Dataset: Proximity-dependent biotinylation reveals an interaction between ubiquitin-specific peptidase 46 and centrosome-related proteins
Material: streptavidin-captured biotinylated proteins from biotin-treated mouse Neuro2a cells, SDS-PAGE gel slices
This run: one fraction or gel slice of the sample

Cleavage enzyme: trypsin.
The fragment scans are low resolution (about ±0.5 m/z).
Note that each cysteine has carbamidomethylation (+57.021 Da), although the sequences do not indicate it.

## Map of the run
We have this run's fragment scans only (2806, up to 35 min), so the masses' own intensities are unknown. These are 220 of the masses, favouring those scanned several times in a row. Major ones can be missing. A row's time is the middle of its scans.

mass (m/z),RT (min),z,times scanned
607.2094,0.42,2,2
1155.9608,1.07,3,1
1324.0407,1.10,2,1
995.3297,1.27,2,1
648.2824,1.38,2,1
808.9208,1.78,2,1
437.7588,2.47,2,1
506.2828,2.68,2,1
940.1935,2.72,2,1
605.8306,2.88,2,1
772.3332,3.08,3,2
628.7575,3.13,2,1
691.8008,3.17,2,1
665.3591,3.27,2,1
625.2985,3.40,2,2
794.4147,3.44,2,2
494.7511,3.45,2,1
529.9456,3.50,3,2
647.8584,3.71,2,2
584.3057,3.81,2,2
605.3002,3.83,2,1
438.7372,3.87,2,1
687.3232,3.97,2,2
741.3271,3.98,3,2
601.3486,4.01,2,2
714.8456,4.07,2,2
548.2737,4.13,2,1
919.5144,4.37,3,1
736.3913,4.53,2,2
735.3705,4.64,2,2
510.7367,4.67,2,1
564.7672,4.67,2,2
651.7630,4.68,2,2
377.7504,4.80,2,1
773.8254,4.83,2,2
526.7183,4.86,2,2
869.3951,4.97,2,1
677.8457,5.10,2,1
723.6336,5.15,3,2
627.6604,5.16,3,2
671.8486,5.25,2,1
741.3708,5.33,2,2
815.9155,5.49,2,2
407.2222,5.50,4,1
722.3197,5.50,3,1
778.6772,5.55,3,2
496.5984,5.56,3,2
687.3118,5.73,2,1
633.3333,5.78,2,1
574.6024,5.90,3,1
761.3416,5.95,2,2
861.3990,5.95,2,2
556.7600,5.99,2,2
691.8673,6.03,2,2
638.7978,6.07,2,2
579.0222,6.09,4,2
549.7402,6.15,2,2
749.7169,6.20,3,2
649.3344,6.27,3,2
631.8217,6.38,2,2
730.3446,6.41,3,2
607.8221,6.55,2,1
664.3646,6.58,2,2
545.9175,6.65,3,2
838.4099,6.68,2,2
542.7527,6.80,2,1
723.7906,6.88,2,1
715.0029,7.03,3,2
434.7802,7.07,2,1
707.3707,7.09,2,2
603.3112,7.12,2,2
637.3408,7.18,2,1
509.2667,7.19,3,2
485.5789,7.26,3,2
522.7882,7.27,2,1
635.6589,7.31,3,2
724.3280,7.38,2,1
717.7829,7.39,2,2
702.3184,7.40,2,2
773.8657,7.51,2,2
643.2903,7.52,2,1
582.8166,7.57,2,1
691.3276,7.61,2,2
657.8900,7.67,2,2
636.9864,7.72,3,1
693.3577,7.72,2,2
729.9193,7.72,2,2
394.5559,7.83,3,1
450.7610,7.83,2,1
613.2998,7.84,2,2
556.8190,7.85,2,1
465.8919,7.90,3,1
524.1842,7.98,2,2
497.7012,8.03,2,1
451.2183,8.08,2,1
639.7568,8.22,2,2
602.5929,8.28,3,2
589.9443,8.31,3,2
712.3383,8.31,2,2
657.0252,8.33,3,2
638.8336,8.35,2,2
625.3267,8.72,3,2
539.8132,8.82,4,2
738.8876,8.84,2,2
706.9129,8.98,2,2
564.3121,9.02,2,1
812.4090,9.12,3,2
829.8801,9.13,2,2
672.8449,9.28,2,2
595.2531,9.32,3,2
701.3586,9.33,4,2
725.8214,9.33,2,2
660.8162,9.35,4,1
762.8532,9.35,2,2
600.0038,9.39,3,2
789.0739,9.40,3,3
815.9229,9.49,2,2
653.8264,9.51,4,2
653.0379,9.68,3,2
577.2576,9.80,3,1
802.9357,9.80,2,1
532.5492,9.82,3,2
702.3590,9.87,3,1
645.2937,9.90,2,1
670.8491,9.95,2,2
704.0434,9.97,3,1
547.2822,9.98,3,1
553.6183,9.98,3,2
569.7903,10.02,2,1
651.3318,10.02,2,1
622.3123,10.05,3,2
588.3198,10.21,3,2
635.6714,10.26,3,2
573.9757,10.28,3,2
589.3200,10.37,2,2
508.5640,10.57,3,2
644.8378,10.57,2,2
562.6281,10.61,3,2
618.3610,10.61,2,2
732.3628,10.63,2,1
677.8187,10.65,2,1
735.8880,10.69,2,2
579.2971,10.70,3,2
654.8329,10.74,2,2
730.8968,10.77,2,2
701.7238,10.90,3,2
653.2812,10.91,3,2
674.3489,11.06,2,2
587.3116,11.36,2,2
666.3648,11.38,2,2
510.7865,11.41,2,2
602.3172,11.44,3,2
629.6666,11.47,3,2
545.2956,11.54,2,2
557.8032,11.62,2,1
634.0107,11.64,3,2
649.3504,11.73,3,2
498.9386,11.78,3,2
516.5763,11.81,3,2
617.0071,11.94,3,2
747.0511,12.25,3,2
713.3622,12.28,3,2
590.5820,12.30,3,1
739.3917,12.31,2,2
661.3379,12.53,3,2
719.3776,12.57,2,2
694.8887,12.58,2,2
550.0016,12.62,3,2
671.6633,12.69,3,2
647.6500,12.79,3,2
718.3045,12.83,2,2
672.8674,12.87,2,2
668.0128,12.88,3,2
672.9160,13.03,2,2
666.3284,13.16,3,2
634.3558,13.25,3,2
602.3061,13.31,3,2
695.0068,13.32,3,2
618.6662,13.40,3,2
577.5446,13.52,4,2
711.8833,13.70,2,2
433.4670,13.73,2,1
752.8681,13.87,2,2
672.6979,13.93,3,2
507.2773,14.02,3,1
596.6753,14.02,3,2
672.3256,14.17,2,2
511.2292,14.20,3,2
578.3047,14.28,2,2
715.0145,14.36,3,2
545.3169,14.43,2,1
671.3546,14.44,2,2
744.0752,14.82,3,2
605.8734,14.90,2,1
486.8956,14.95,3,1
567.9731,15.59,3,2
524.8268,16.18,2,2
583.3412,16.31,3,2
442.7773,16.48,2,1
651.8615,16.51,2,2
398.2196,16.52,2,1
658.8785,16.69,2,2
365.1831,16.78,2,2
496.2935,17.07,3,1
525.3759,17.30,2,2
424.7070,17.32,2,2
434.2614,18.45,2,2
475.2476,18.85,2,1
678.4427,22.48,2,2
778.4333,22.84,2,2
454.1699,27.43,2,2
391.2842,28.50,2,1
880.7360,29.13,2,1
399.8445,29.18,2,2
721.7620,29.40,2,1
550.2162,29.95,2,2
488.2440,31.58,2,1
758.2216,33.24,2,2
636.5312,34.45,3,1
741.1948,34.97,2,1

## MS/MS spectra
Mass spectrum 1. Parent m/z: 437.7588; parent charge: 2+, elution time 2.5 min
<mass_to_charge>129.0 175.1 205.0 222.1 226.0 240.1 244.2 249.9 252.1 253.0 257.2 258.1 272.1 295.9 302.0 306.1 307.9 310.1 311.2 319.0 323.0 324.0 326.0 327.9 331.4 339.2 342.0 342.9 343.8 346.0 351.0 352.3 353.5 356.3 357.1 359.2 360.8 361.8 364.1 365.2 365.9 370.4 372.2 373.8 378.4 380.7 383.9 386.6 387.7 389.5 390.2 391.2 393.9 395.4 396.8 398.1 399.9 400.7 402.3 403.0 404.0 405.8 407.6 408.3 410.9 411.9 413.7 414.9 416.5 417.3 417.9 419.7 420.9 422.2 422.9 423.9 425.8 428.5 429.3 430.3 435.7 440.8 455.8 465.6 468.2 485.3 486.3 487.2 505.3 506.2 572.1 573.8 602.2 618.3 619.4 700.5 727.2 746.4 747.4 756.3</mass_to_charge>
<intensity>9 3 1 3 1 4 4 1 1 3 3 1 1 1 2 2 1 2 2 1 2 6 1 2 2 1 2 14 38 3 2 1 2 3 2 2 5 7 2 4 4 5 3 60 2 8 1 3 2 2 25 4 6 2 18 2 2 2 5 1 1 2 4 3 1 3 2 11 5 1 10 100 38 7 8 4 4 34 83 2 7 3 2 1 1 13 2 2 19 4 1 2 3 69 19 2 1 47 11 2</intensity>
Match: KKIDSQR
Confidence: secure, 98%
Other candidates: none close
From: Acetyl-CoA carboxylase 1 (Acaca, Q5SWU9) (or a close relative)
Interpreted peaks:
- y_1, 175.1
- b_2-NH3, 240.1
- b_2, 257.2
- b_3, 370.4
- y_3-H2O, 372.2
- y_6^2, 373.8
- y_3, 390.2
- y_3 13C, 391.2
- prec-H2O^2, 428.5
- b_4, 485.3
- b_4 13C, 486.3
- y_4, 505.3
- y_4 13C, 506.2
- y_5, 618.3
- y_5 13C, 619.4
- y_6, 746.4
- y_6 13C, 747.4

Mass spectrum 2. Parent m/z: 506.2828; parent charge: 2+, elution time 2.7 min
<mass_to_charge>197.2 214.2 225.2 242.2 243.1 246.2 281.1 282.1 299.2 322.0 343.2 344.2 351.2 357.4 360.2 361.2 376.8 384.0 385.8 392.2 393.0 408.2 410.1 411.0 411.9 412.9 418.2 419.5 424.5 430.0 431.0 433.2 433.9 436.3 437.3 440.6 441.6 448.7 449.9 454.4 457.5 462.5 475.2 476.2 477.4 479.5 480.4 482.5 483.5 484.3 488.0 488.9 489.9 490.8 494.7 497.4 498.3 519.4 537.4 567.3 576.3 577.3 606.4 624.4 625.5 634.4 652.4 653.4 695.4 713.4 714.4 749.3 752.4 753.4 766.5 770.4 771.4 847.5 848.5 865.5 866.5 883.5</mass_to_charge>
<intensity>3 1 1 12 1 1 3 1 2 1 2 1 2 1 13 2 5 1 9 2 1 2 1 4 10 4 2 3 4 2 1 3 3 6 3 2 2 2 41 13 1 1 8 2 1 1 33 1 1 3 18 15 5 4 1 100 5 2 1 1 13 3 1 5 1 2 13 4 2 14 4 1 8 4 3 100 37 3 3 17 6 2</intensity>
Match: LKGHTDNVK
Confidence: secure, 99%
Other candidates: none close
From: WD repeat-containing protein 48 (Wdr48, Q8BH57)
Interpreted peaks:
- b_2, 242.2
- b_3-H2O, 281.1
- b_3, 299.2
- y_3-NH3, 343.2
- y_3, 360.2
- y_3 13C, 361.2
- y_7^2, 385.8
- b_4-H2O, 418.2
- b_4, 436.3
- y_8^2, 449.9
- prec-H2O^2, 497.4
- y_5, 576.3
- y_5 13C, 577.3
- a_6, 624.4
- b_6, 652.4
- b_6 13C, 653.4
- y_6-H2O, 695.4
- y_6, 713.4
- y_6 13C, 714.4
- y_7-H2O, 752.4
- b_7, 766.5
- y_7, 770.4
- y_7 13C, 771.4
- b_8-H2O, 847.5
- b_8-NH3, 848.5
- b_8, 865.5
- b_8 13C, 866.5

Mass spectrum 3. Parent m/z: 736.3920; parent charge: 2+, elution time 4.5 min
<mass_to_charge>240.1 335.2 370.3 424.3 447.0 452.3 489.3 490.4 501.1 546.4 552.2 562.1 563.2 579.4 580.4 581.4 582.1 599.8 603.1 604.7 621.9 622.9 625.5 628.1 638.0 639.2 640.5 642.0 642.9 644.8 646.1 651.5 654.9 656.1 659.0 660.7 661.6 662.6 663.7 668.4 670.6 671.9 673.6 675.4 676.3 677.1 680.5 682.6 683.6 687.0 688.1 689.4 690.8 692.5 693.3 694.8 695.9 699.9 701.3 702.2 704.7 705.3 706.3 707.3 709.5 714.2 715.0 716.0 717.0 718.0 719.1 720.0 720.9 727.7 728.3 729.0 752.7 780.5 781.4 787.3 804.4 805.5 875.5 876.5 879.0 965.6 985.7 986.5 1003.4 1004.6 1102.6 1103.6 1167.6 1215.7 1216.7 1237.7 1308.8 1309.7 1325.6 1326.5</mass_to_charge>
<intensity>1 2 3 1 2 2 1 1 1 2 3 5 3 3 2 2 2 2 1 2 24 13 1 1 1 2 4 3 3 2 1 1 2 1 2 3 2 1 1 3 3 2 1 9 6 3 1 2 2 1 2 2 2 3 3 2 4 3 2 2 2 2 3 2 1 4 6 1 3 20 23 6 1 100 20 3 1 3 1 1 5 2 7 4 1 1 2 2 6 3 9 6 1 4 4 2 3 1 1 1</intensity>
Match: QKIVQAEGEAEAAK
Confidence: secure, 99%
Other candidates: none close
From: Prohibitin-2 (Phb2, O35129)
Interpreted peaks:
- b_3, 370.3
- b_5-H2O, 579.4
- a_6, 640.5
- b_6, 668.4
- y_7, 675.4
- prec-H2O^2, 727.7
- prec-NH3^2, 728.3
- b_7-NH3, 780.5
- b_7-NH3 13C, 781.4
- y_8, 804.4
- y_8 13C, 805.5
- y_9, 875.5
- y_9 13C, 876.5
- y_11, 1102.6
- y_11 13C, 1103.6
- y_12, 1215.7
- y_12 13C, 1216.7
- b_12-NH3, 1237.7

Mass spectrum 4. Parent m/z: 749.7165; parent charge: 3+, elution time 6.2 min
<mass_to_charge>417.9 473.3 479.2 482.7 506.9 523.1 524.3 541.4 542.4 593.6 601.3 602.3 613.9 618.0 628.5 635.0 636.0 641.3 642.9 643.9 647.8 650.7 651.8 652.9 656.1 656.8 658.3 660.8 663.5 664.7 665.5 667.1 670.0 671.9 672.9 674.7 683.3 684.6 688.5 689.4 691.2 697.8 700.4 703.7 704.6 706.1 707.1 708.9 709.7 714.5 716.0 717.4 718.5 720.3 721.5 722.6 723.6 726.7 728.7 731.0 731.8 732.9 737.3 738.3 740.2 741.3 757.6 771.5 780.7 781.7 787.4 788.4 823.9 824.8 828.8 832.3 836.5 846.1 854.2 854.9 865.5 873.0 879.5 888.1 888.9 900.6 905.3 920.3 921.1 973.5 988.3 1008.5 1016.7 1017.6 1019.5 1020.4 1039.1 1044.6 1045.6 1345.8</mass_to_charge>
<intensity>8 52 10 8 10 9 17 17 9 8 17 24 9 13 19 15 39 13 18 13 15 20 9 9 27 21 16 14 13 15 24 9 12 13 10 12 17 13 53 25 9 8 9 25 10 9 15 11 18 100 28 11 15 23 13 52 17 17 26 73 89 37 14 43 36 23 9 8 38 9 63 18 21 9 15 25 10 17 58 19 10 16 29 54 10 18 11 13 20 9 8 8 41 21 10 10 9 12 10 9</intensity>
Match: SKPVEPPPEQNGSIVSQPNSR
Confidence: secure, 99%
Other candidates: none close
From: Synaptosomal-associated protein 29 (Snap29, Q9ERB0)
Interpreted peaks:
- y_4, 473.3
- y_10^2, 523.1
- b_5, 541.4
- y_5, 601.3
- b_11^2, 602.3
- b_13^2, 674.7
- y_6, 688.5
- y_6 13C, 689.4
- b_7-H2O, 717.4
- b_14^2, 731.0
- b_15-H2O^2, 771.5
- b_15^2, 780.7
- y_7, 787.4
- y_7 13C, 788.4
- b_16^2, 823.9
- b_8, 832.3
- y_16^2, 854.2
- b_17^2, 888.1
- y_8, 900.6
- y_19^2, 1016.7
- y_10, 1044.6
- y_10 13C, 1045.6

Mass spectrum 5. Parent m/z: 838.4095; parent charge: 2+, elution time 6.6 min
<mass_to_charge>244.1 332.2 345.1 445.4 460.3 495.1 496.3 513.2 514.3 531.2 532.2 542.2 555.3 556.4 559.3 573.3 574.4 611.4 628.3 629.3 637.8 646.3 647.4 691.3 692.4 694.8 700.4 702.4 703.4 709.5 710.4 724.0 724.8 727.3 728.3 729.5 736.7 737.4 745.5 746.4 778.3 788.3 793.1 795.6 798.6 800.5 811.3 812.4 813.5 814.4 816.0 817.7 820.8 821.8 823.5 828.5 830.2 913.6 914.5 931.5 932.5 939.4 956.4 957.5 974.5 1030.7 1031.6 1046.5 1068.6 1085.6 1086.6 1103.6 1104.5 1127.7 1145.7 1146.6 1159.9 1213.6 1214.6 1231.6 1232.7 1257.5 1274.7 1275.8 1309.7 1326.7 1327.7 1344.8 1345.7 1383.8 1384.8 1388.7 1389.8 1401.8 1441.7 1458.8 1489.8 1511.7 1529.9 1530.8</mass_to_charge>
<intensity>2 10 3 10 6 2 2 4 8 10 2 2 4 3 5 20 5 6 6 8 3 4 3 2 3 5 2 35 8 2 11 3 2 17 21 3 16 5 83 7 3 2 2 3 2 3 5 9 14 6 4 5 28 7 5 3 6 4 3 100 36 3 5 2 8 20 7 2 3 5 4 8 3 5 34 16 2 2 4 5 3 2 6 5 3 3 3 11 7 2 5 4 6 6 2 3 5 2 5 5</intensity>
Match: SVTNEDVTQEQLGGAK
Confidence: secure, 99%
Other candidates: none close
From: Propionyl-CoA carboxylase beta chain, mitochondrial (Pccb, Q99MN9)
Interpreted peaks:
- y_4, 332.2
- y_5, 445.4
- b_5-H2O, 513.2
- b_5-NH3, 514.3
- b_5, 531.2
- b_5 13C, 532.2
- y_6-H2O, 555.3
- y_6, 573.3
- y_6 13C, 574.4
- b_6-H2O, 628.3
- b_6-NH3, 629.3
- b_6, 646.3
- y_7, 702.4
- y_7 13C, 703.4
- b_7-H2O, 727.3
- b_7-NH3, 728.3
- y_14-H2O^2, 736.7
- b_7 or y_14^2, 745.5
- y_8-H2O, 812.4
- y_8-NH3, 813.5
- y_8-NH3 13C, 814.4
- b_8-H2O, 828.5
- y_9-H2O, 913.6
- y_9, 931.5
- y_9 13C, 932.5
- b_9-H2O, 956.4
- b_9, 974.5
- y_10, 1030.7
- y_10 13C, 1031.6
- b_10-H2O, 1085.6
- b_10, 1103.6
- b_10 13C, 1104.5
- y_11-H2O, 1127.7
- y_11, 1145.7
- y_11 13C, 1146.6
- b_11-H2O, 1213.6
- b_11-NH3, 1214.6
- b_11, 1231.6
- b_11 13C, 1232.7
- y_12, 1274.7
- y_12 13C, 1275.8
- b_12-H2O, 1326.7
- b_12, 1344.8
- b_12 13C, 1345.7
- b_13-H2O, 1383.8
- b_13-NH3, 1384.8
- y_13, 1388.7
- b_13, 1401.8
- b_14-NH3, 1441.7
- b_14, 1458.8
- y_14, 1489.8
- b_15-H2O, 1511.7
- b_15, 1529.9
- b_15 13C, 1530.8

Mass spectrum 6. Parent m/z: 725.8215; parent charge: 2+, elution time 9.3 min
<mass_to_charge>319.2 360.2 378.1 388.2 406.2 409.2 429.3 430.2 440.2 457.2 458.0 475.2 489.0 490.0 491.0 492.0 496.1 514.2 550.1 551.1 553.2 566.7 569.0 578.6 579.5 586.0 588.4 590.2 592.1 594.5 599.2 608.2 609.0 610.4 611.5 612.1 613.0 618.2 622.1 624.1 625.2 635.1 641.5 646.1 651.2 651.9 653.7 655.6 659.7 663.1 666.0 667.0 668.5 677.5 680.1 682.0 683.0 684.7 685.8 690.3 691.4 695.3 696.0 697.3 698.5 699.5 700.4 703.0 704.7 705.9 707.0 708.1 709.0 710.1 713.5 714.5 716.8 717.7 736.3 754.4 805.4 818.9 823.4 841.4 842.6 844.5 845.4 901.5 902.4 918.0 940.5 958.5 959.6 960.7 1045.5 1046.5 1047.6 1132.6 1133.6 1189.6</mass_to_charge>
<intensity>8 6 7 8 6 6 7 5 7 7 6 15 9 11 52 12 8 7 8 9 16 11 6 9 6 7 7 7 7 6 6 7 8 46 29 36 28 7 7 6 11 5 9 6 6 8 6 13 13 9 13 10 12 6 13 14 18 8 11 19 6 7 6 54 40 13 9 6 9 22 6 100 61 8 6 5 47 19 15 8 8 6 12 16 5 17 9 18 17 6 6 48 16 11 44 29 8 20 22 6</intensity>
Match: GGGFSSGGFSGGSFSR
Confidence: secure, 99%
Other candidates: none close
From: Keratin, type I cytoskeletal 10 (KRT10, P13645, Homo sapiens) (or a close relative), a common contaminant
Interpreted peaks:
- b_4, 319.2
- b_5-H2O, 388.2
- b_5, 406.2
- y_3, 409.2
- b_6-H2O, 475.2
- y_6, 610.4
- y_7, 697.3
- prec-H2O^2, 716.8
- b_9-H2O, 736.3
- b_9, 754.4
- b_10-H2O, 823.4
- b_10, 841.4
- b_10 13C, 842.6
- y_8, 844.5
- y_8 13C, 845.4
- y_9, 901.5
- y_10-H2O, 940.5
- y_10, 958.5
- y_10 13C, 959.6
- y_11, 1045.5
- y_11 13C, 1046.5
- y_12, 1132.6
- b_14, 1189.6

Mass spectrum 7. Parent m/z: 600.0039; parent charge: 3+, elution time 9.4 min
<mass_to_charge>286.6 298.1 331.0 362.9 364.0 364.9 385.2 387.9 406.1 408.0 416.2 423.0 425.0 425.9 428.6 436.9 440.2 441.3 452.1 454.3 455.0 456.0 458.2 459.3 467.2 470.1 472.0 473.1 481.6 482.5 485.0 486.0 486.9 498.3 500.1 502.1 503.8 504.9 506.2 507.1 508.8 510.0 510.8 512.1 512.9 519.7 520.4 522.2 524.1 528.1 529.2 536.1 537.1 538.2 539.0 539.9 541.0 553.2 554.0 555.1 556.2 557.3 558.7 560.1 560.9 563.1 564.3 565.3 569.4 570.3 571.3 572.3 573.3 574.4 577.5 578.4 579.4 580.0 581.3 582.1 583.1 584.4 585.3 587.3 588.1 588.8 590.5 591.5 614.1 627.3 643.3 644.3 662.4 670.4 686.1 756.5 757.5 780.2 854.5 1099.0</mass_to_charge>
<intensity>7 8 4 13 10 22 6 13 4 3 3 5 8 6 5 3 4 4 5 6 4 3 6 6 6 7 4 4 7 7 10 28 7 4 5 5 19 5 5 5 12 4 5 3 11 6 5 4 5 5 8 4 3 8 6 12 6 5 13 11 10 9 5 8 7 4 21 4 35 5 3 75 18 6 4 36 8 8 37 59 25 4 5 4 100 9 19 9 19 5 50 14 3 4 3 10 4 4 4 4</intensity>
Match: VKLESPTVSTLAPPSSGK
Confidence: probable, 90%
Other candidates: none close
From: Pyrroline-5-carboxylate reductase 2 (Pycr2, Q922Q4)
Interpreted peaks:
- b_10-H2O^2, 512.9
- b_11-H2O^2, 569.4
- y_6, 572.3
- y_6 13C, 573.3
- b_11^2, 578.4
- b_12^2, 614.1
- y_7, 643.3
- y_7 13C, 644.3
- y_8, 756.5
- y_8 13C, 757.5
- b_8, 854.5

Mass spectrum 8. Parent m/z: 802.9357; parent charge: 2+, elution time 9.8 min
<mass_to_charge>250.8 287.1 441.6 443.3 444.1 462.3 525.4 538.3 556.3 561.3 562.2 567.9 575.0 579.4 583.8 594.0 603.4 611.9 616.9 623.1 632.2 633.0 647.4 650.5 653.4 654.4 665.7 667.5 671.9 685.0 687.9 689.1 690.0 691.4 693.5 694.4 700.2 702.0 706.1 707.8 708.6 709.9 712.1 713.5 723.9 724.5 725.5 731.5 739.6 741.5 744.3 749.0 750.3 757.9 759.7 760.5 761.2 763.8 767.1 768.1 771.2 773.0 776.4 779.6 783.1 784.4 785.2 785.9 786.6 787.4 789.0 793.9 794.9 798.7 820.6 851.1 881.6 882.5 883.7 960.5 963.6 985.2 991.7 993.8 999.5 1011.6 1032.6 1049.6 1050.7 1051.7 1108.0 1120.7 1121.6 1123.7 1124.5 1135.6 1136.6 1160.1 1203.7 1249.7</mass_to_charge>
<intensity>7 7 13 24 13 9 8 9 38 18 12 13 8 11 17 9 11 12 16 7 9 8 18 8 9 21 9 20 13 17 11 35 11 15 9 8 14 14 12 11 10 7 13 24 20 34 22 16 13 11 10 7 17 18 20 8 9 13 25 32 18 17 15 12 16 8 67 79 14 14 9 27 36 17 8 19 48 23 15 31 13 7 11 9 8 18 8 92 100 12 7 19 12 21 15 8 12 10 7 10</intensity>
Match: IIEEAPAPGINPEVR
Confidence: secure, 99%
Other candidates: none close
From: Methylcrotonoyl-CoA carboxylase subunit alpha, mitochondrial (Mccc1, Q99MR8)
Interpreted peaks:
- b_5-H2O, 538.3
- b_5, 556.3
- b_6, 653.4
- b_7, 724.5
- prec-NH3^2, 794.9
- y_8, 881.6
- y_8 13C, 882.5
- b_10, 991.7
- y_10, 1049.6
- y_11, 1120.7
- y_11 13C, 1121.6
- y_12, 1249.7

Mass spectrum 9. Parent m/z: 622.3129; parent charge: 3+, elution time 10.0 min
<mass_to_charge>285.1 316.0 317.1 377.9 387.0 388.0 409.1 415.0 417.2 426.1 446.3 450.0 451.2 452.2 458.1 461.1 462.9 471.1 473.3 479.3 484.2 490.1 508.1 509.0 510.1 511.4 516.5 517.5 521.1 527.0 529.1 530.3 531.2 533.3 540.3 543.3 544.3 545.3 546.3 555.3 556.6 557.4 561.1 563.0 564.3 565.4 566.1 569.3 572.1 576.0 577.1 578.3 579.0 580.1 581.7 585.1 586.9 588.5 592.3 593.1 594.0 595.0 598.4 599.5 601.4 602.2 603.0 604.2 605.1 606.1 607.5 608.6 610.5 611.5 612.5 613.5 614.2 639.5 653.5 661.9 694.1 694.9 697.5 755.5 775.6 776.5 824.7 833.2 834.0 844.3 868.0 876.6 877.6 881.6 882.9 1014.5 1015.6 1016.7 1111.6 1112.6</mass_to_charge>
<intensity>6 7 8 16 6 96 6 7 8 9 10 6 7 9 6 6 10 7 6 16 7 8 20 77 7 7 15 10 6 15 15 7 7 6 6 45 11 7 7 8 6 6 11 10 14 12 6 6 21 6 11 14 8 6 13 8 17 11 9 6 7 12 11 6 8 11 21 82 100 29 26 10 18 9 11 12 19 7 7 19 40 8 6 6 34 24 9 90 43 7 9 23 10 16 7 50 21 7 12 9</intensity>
Match: LSDYFPKPYPNPEAAR
Confidence: secure, 99%
Other candidates: none close
From: Cytochrome c1, heme protein, mitochondrial (Cyc1, Q9D0M3)
Interpreted peaks:
- b_3, 316.0
- y_3, 317.1
- y_7^2, 377.9
- y_4, 446.3
- b_4, 479.3
- y_9^2, 508.1
- y_5, 543.3
- y_5 13C, 544.3
- y_10^2, 572.1
- b_10^2, 605.1
- b_11^2, 661.9
- y_12^2, 694.1
- y_13^2, 775.6
- y_14^2, 833.2
- y_15^2, 876.6
- y_9, 1014.5
- y_9 13C, 1015.6
- b_9, 1111.6
- b_9 13C, 1112.6

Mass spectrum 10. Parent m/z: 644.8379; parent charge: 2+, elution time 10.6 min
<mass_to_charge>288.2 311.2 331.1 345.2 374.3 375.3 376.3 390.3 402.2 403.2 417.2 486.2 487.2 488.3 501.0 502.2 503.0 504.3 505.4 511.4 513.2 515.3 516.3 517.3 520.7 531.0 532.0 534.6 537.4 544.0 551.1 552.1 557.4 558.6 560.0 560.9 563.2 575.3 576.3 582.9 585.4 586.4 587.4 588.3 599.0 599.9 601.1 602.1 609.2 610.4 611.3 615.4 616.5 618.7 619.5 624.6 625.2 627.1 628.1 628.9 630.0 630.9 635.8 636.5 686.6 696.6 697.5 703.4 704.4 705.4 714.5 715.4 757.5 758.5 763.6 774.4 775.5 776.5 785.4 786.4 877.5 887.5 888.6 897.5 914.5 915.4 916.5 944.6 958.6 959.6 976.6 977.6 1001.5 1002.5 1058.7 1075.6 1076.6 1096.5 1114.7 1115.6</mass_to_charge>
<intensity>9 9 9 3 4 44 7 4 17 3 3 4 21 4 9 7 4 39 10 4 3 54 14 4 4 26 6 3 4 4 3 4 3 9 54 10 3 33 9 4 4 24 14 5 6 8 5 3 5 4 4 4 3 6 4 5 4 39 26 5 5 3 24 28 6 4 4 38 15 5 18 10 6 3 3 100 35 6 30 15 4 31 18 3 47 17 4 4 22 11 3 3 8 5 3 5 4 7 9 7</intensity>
Match: GLCAIAQAESLR
Confidence: secure, 99%
Other candidates: none close
From: Small ribosomal subunit protein uS3 (Rps3, P62908)
Interpreted peaks:
- y_2, 288.2
- b_3, 331.1
- a_4, 374.3
- y_3, 375.3
- y_3 13C, 376.3
- b_4, 402.2
- b_4 13C, 403.2
- y_4-NH3 or a_5, 487.2
- y_4, 504.3
- y_4 13C, 505.4
- b_5, 515.3
- b_5 13C, 516.3
- y_5-H2O, 557.4
- y_10^2, 560.0
- y_5, 575.3
- y_5 13C, 576.3
- b_6, 586.4
- prec-H2O^2, 635.8
- y_6, 703.4
- y_6 13C, 704.4
- b_7, 714.5
- b_7 13C, 715.4
- y_7, 774.4
- y_7 13C, 775.5
- b_8, 785.4
- b_8 13C, 786.4
- y_8, 887.5
- y_8 13C, 888.6
- b_9-NH3, 897.5
- b_9, 914.5
- b_9 13C, 915.4
- y_9, 958.6
- y_9 13C, 959.6
- b_10, 1001.5
- b_10 13C, 1002.5
- b_11-H2O, 1096.5
- b_11, 1114.7
- b_11 13C, 1115.6

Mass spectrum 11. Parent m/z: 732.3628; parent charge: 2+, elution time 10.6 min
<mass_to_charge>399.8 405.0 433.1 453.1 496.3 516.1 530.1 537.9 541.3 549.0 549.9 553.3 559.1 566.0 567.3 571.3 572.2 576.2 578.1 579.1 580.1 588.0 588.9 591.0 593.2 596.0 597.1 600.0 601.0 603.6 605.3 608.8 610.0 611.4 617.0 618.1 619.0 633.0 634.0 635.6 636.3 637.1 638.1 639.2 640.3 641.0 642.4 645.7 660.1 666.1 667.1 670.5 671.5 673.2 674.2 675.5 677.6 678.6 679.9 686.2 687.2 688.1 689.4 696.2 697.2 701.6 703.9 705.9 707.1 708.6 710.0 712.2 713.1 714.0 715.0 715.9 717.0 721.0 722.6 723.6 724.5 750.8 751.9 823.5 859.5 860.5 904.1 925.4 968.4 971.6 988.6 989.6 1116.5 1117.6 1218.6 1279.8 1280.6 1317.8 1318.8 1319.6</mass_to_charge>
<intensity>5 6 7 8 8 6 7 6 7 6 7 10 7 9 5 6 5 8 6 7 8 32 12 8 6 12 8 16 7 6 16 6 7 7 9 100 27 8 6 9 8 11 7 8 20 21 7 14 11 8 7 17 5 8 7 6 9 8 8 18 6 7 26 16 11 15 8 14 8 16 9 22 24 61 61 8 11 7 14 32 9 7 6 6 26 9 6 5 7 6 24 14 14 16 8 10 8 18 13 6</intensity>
Match: SPYQEFTDHLVK
Confidence: secure, 99%
Other candidates: none close
From: Small ribosomal subunit protein uS5 (Rps2, P25444)
Interpreted peaks:
- y_4, 496.3
- b_5, 605.3
- y_5, 611.4
- prec-H2O^2, 723.6
- y_7, 859.5
- y_7 13C, 860.5
- b_8, 968.4
- y_8-NH3, 971.6
- y_8, 988.6
- y_8 13C, 989.6
- y_9, 1116.5
- b_10, 1218.6
- y_10, 1279.8
- b_11, 1317.8
- b_11 13C, 1318.8

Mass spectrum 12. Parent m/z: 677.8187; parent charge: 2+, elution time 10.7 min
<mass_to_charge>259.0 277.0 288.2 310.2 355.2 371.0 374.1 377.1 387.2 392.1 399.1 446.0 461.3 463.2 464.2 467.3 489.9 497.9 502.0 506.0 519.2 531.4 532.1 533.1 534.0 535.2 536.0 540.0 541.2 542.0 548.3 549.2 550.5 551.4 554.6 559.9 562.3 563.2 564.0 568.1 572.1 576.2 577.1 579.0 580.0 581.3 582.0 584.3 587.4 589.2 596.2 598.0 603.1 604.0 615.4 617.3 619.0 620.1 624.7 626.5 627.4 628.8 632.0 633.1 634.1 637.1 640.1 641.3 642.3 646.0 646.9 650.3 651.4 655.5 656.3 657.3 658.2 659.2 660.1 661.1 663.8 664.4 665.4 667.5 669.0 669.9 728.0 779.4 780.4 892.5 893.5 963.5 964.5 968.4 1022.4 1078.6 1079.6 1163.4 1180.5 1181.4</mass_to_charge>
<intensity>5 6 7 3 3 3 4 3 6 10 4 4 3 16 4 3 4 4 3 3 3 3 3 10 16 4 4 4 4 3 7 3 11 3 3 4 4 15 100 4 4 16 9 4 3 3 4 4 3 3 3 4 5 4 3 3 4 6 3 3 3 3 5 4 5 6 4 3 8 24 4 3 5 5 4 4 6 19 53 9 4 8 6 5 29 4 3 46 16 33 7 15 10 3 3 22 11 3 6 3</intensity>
Match: M[Oxidation]EDALDNYVIR
Confidence: secure, 99%
Other candidates: none close
From: Propionyl-CoA carboxylase alpha chain, mitochondrial (Pcca, Q91ZA3)
Interpreted peaks:
- b_2-H2O, 259.0
- y_2, 288.2
- b_3-H2O, 374.1
- y_3, 387.2
- b_3, 392.1
- b_4, 463.2
- b_4 13C, 464.2
- y_4, 550.5
- y_4 13C, 551.4
- b_5, 576.2
- y_5, 664.4
- prec-H2O^2, 669.0
- y_6, 779.4
- y_6 13C, 780.4
- y_7, 892.5
- y_7 13C, 893.5
- y_8, 963.5
- y_8 13C, 964.5
- b_8, 968.4
- y_9, 1078.6
- y_9 13C, 1079.6
- b_10, 1180.5
- b_10 13C, 1181.4

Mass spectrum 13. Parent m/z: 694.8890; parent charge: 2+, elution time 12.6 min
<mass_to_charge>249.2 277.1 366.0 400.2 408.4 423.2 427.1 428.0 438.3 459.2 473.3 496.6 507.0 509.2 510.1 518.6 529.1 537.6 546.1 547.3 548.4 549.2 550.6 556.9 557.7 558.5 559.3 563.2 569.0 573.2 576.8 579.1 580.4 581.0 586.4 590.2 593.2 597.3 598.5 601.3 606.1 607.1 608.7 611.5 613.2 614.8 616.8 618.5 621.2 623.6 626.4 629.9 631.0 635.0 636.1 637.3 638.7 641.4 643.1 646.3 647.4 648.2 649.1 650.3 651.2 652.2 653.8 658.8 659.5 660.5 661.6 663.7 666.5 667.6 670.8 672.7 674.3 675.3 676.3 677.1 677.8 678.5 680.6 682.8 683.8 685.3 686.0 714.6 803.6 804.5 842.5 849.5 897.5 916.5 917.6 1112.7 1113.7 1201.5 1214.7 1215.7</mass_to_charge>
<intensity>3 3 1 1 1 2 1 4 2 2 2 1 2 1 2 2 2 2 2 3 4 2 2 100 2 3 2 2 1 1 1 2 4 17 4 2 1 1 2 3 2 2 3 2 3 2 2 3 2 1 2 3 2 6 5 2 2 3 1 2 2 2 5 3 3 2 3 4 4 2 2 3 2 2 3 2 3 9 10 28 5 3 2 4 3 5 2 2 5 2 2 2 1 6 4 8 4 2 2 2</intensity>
Match: LYPVLQQCLVR
Confidence: secure, 99%
Other candidates: none close
From: Exosome complex component MTR3 (Exosc6, Q8BTW3)
Interpreted peaks:
- a_2, 249.2
- b_2, 277.1
- y_4, 547.3
- y_9^2, 556.9
- b_5, 586.4
- y_5, 675.3
- b_6, 714.6
- y_7, 916.5
- y_7 13C, 917.6
- y_9, 1112.7
- y_9 13C, 1113.7

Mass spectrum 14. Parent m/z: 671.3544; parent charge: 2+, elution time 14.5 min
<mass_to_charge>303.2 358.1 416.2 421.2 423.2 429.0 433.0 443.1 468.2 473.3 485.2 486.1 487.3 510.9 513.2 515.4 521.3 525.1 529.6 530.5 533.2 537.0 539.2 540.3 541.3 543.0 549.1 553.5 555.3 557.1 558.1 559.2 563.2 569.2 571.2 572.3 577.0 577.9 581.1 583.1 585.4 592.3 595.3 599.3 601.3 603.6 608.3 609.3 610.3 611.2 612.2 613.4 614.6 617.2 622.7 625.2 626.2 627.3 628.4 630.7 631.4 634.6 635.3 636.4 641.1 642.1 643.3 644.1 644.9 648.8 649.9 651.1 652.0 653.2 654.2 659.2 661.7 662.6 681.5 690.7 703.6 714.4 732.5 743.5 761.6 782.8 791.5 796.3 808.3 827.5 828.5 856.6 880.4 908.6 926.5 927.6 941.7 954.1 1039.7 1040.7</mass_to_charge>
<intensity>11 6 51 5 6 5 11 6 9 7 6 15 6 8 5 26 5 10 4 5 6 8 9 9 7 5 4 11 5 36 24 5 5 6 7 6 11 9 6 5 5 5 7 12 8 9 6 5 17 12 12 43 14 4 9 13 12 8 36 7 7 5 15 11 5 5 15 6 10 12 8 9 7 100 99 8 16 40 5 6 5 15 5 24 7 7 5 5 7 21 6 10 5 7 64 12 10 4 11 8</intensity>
Match: [Gln->pyro-Glu]-QSASELDLVLQR
Confidence: secure, 99%
Other candidates: none close
From: Vesicle transport protein USE1 (Use1, Q9CQ56)
Interpreted peaks:
- y_2, 303.2
- y_3, 416.2
- b_5-H2O, 468.2
- b_5, 486.1
- b_5 13C, 487.3
- y_4, 515.4
- y_9^2, 537.0
- b_6, 599.3
- y_5, 628.4
- prec-H2O^2, 662.6
- b_7, 714.4
- y_6, 743.5
- b_8, 827.5
- b_8 13C, 828.5
- y_7, 856.6
- b_9-H2O, 908.6
- b_9, 926.5
- b_9 13C, 927.6

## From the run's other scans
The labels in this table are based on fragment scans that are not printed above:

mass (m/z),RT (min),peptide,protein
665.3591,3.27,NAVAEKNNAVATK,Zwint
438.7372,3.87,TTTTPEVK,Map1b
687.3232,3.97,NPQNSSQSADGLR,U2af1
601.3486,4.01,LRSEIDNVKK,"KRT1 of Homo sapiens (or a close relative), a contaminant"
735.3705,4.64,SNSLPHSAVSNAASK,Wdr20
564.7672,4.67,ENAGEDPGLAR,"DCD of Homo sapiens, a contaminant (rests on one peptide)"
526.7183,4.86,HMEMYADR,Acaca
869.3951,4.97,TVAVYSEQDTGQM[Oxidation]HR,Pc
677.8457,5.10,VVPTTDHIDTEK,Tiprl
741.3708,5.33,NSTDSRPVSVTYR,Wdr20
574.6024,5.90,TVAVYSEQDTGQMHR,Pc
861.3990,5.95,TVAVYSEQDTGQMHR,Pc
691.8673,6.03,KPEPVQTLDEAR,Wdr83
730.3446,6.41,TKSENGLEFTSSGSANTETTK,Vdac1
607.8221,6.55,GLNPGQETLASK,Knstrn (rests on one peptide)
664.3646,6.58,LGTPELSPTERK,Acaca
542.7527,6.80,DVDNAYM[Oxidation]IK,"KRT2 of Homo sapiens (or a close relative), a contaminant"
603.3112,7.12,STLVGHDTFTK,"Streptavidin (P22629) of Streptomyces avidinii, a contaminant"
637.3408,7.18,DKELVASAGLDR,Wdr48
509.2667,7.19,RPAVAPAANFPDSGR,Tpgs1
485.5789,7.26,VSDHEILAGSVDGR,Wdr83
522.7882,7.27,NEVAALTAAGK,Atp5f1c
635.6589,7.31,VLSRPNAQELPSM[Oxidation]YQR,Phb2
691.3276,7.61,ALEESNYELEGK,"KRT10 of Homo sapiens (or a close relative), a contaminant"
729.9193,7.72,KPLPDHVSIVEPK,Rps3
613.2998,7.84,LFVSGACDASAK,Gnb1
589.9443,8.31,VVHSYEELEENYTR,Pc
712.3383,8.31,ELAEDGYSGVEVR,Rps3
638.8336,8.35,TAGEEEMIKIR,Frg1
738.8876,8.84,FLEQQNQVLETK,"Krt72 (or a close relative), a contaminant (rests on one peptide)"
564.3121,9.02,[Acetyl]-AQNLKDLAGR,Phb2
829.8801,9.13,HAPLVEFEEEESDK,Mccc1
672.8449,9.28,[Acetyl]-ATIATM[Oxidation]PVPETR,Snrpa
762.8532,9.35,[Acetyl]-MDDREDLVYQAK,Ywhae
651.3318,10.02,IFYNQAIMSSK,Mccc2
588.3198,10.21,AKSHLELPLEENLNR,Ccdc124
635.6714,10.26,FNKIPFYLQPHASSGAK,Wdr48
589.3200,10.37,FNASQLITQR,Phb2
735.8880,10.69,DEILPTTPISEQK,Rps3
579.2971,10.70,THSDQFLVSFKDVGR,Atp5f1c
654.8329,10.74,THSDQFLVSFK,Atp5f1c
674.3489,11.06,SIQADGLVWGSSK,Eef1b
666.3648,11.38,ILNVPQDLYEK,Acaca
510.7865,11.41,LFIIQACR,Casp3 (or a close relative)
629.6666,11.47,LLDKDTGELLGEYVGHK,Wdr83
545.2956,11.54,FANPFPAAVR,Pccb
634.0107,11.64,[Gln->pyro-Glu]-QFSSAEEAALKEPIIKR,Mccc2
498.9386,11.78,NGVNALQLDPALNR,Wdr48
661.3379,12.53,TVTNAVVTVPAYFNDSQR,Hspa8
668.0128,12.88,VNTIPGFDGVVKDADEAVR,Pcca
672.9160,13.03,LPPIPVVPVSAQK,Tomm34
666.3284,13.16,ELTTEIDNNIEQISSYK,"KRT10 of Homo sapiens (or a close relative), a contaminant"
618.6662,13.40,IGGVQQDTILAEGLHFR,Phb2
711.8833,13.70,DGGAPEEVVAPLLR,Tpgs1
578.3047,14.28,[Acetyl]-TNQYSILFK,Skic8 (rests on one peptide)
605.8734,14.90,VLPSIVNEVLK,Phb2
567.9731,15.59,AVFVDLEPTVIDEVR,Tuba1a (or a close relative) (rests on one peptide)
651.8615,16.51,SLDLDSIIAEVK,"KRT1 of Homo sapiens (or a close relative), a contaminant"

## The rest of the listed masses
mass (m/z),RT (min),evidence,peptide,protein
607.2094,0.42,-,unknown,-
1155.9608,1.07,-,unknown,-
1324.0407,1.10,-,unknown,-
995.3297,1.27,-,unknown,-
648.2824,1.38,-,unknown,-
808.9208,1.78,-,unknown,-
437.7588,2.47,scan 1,KKIDSQR,Acaca (or a close relative)
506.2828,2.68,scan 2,LKGHTDNVK,Wdr48
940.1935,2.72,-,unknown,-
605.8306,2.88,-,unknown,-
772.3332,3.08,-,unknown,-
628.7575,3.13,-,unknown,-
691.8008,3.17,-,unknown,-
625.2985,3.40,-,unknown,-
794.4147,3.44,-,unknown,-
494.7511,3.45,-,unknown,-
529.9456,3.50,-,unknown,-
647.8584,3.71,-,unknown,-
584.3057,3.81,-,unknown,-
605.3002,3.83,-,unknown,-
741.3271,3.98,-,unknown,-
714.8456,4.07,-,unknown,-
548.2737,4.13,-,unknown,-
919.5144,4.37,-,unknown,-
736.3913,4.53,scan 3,QKIVQAEGEAEAAK,Phb2
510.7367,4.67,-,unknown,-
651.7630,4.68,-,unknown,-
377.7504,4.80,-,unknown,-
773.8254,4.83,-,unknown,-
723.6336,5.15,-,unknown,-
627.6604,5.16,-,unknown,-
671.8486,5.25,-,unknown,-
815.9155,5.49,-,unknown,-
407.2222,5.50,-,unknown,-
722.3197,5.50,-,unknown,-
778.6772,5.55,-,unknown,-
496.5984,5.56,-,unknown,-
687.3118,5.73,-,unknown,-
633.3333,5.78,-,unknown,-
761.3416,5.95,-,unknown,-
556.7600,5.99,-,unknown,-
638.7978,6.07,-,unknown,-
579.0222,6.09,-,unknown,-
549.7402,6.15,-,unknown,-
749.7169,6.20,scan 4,SKPVEPPPEQNGSIVSQPNSR,Snap29
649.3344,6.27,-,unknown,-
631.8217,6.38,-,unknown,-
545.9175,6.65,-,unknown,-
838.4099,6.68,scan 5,SVTNEDVTQEQLGGAK,Pccb
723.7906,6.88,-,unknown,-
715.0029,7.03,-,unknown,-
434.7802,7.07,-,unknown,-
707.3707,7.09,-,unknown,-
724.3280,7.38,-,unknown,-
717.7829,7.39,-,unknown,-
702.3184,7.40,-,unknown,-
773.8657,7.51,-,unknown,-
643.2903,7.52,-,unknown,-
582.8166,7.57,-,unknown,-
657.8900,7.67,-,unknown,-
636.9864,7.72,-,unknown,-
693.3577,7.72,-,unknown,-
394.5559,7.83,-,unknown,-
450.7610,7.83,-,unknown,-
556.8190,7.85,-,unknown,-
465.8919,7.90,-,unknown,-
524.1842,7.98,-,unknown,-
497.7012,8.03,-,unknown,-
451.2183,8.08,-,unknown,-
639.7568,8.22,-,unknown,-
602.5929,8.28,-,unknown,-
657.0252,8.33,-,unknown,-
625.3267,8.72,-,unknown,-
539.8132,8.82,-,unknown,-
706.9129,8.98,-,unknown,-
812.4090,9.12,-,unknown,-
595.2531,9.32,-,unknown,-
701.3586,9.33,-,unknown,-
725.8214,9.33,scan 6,GGGFSSGGFSGGSFSR,"KRT10 of Homo sapiens (or a close relative), a contaminant"
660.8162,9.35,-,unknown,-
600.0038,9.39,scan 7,VKLESPTVSTLAPPSSGK,Pycr2
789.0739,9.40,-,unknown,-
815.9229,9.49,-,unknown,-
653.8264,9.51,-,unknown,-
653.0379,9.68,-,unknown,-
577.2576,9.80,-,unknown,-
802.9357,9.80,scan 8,IIEEAPAPGINPEVR,Mccc1
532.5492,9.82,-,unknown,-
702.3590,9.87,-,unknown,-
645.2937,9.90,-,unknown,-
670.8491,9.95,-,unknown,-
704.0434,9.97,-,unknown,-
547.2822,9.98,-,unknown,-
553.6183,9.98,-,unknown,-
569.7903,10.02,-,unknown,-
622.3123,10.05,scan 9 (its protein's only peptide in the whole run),LSDYFPKPYPNPEAAR,Cyc1 (rests on one peptide)
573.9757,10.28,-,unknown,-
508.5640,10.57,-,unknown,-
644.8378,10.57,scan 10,GLCAIAQAESLR,Rps3
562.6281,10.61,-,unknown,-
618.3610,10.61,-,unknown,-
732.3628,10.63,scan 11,SPYQEFTDHLVK,Rps2
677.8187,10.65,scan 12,M[Oxidation]EDALDNYVIR,Pcca
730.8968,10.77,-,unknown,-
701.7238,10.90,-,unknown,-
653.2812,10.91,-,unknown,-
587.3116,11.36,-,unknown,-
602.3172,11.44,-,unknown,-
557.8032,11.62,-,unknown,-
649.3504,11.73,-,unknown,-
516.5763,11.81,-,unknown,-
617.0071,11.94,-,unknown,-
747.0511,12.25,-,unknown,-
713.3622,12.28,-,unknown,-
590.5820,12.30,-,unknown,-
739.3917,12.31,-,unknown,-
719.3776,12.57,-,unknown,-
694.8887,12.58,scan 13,LYPVLQQCLVR,Exosc6
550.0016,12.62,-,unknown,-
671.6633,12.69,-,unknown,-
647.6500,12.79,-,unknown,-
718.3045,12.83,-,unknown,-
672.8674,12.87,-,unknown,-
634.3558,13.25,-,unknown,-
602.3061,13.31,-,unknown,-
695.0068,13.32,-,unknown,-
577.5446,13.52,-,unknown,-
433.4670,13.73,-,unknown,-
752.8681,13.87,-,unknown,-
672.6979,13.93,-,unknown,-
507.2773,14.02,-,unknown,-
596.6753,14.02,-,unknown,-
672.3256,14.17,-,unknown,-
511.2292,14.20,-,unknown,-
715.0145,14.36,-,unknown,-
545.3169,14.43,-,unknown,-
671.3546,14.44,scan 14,[Gln->pyro-Glu]-QSASELDLVLQR,Use1
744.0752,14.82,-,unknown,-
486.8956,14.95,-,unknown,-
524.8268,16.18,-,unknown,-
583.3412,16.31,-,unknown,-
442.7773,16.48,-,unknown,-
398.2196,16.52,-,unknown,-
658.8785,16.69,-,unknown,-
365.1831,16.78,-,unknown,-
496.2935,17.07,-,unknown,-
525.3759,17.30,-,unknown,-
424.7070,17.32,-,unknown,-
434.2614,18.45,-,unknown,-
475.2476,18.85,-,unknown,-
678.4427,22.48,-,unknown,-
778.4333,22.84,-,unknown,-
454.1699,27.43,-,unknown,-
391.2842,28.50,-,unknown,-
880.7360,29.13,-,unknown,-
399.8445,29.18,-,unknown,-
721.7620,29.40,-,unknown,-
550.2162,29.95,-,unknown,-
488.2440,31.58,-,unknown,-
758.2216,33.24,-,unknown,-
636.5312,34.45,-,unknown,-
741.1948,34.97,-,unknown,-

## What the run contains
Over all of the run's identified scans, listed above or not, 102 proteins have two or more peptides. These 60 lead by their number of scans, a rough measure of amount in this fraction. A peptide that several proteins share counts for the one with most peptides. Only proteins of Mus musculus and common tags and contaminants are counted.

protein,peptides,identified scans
"Pyruvate carboxylase, mitochondrial (Pc, Q05920)",30,39
"Keratin, type II cytoskeletal 2 epidermal (KRT2, P35908, Homo sapiens), a common contaminant",29,38
"Keratin, type I cytoskeletal 10 (KRT10, P13645, Homo sapiens), a common contaminant",26,36
"Protein FRG1 (Frg1, P97376)",24,33
"Keratin, type II cytoskeletal 1 (KRT1, P04264, Homo sapiens), a common contaminant",21,28
"Propionyl-CoA carboxylase alpha chain, mitochondrial (Pcca, Q91ZA3)",21,26
"Acetyl-CoA carboxylase 1 (Acaca, Q5SWU9)",21,25
"WD repeat-containing protein 48 (Wdr48, Q8BH57)",16,24
"Small ribosomal subunit protein eS1 (Rps3a, P97351)",18,23
"Small ribosomal subunit protein uS3 (Rps3, P62908)",16,22
"Prohibitin-2 (Phb2, O35129)",14,19
"ATP synthase F(1) complex subunit gamma, mitochondrial (Atp5f1c, Q91VR2)",13,17
"WD repeat-containing protein 20 (Wdr20, Q3UWE6)",11,17
"Methylcrotonoyl-CoA carboxylase beta chain, mitochondrial (Mccc2, Q3ULD5)",14,16
"Propionyl-CoA carboxylase beta chain, mitochondrial (Pccb, Q99MN9)",13,16
"Coiled-coil domain-containing protein 124 (Ccdc124, Q9D8X2)",11,16
"Trypsin (P00761, Sus scrofa), a common contaminant",5,15
"Methylcrotonoyl-CoA carboxylase subunit alpha, mitochondrial (Mccc1, Q99MR8)",11,14
"Heat shock cognate 71 kDa protein (Hspa8, P63017)",8,12
"WD repeat domain-containing protein 83 (Wdr83, Q9DAJ4)",7,11
"Large ribosomal subunit protein uL30 (Rpl7, P14148)",10,10
"Outer kinetochore KNL1 complex subunit ZWINT (Zwint, Q9CQU5)",9,10
"Non-selective voltage-gated ion channel VDAC1 (Vdac1, Q60932)",8,9
"Tubulin-folding cofactor B (Tbcb, Q9D1E6)",7,9
"SAP domain-containing ribonucleoprotein (Sarnp, Q9D1J3)",8,8
"Electron transfer flavoprotein subunit alpha, mitochondrial (Etfa, Q99LC5)",8,8
"F-actin-capping protein subunit beta (Capzb, P47757)",8,8
"D-beta-hydroxybutyrate dehydrogenase, mitochondrial (Bdh1, Q80XN0)",7,8
"Coatomer subunit epsilon (Cope, O89079)",7,8
"Eukaryotic translation initiation factor 4H (Eif4h, Q9WUK2)",7,7
"Leucine-rich repeat-containing protein 59 (Lrrc59, Q922Q8)",7,7
"Cyclin-dependent kinase 1 (Cdk1, P11440)",7,7
"Synaptosomal-associated protein 29 (Snap29, Q9ERB0)",6,7
"Vesicle transport protein USE1 (Use1, Q9CQ56)",5,7
"NADH-cytochrome b5 reductase 3 (Cyb5r3, Q9DCN2)",5,7
"Tubulin beta-5 chain (Tubb5, P99024)",5,7
"Protein FAM76A (Fam76a, Q922G2)",6,6
"Microtubule-associated protein 1B (Map1b, P14873)",6,6
"WD repeat-containing protein 82 (Wdr82, Q8BFQ4)",6,6
"Small ribosomal subunit protein uS5 (Rps2, P25444)",5,6
"Centromere protein H (Cenph, Q9QYM8)",5,5
"Small ribosomal subunit protein eS25 (Rps25, P62852)",5,5
"Transcription initiation factor IIB (Gtf2b, P62915)",5,5
"Small ribosomal subunit protein RACK1 (Rack1, P68040)",5,5
"Keratin, type I cytoskeletal 9 (KRT9, P35527, Homo sapiens), a common contaminant",5,5
"Serine/threonine-protein phosphatase 6 catalytic subunit (Ppp6c, Q9CQR6)",4,5
"Elongation factor 1-beta (Eef1b, O70251)",4,5
"T-complex protein 1 subunit theta (Cct8, P42932)",4,5
"Mitochondrial import receptor subunit TOM34 (Tomm34, Q9CYG7)",4,5
"U1 small nuclear ribonucleoprotein A (Snrpa, Q62189)",3,5
"Tubulin polyglutamylase complex subunit 1 (Tpgs1, Q99MS8)",3,5
"ADP-sugar pyrophosphatase (Nudt5, Q9JKX6)",4,4
"Pyruvate dehydrogenase E1 component subunit beta, mitochondrial (Pdhb, Q9D051)",4,4
"DnaJ homolog subfamily C member 8 (Dnajc8, Q6NZB0)",4,4
"TIP41-like protein (Tiprl, Q8BH58)",4,4
"Keratin, type I cytoskeletal 14 (KRT14, P02533, Homo sapiens), a common contaminant",4,4
"Eukaryotic translation initiation factor 4E type 2 (Eif4e2, Q8BMB3)",3,4
"Caspase-3 (Casp3, P70677)",3,4
"14-3-3 protein epsilon (Ywhae, P62259)",3,4
"Large ribosomal subunit protein eL24 (Rpl24, Q8BP67)",3,4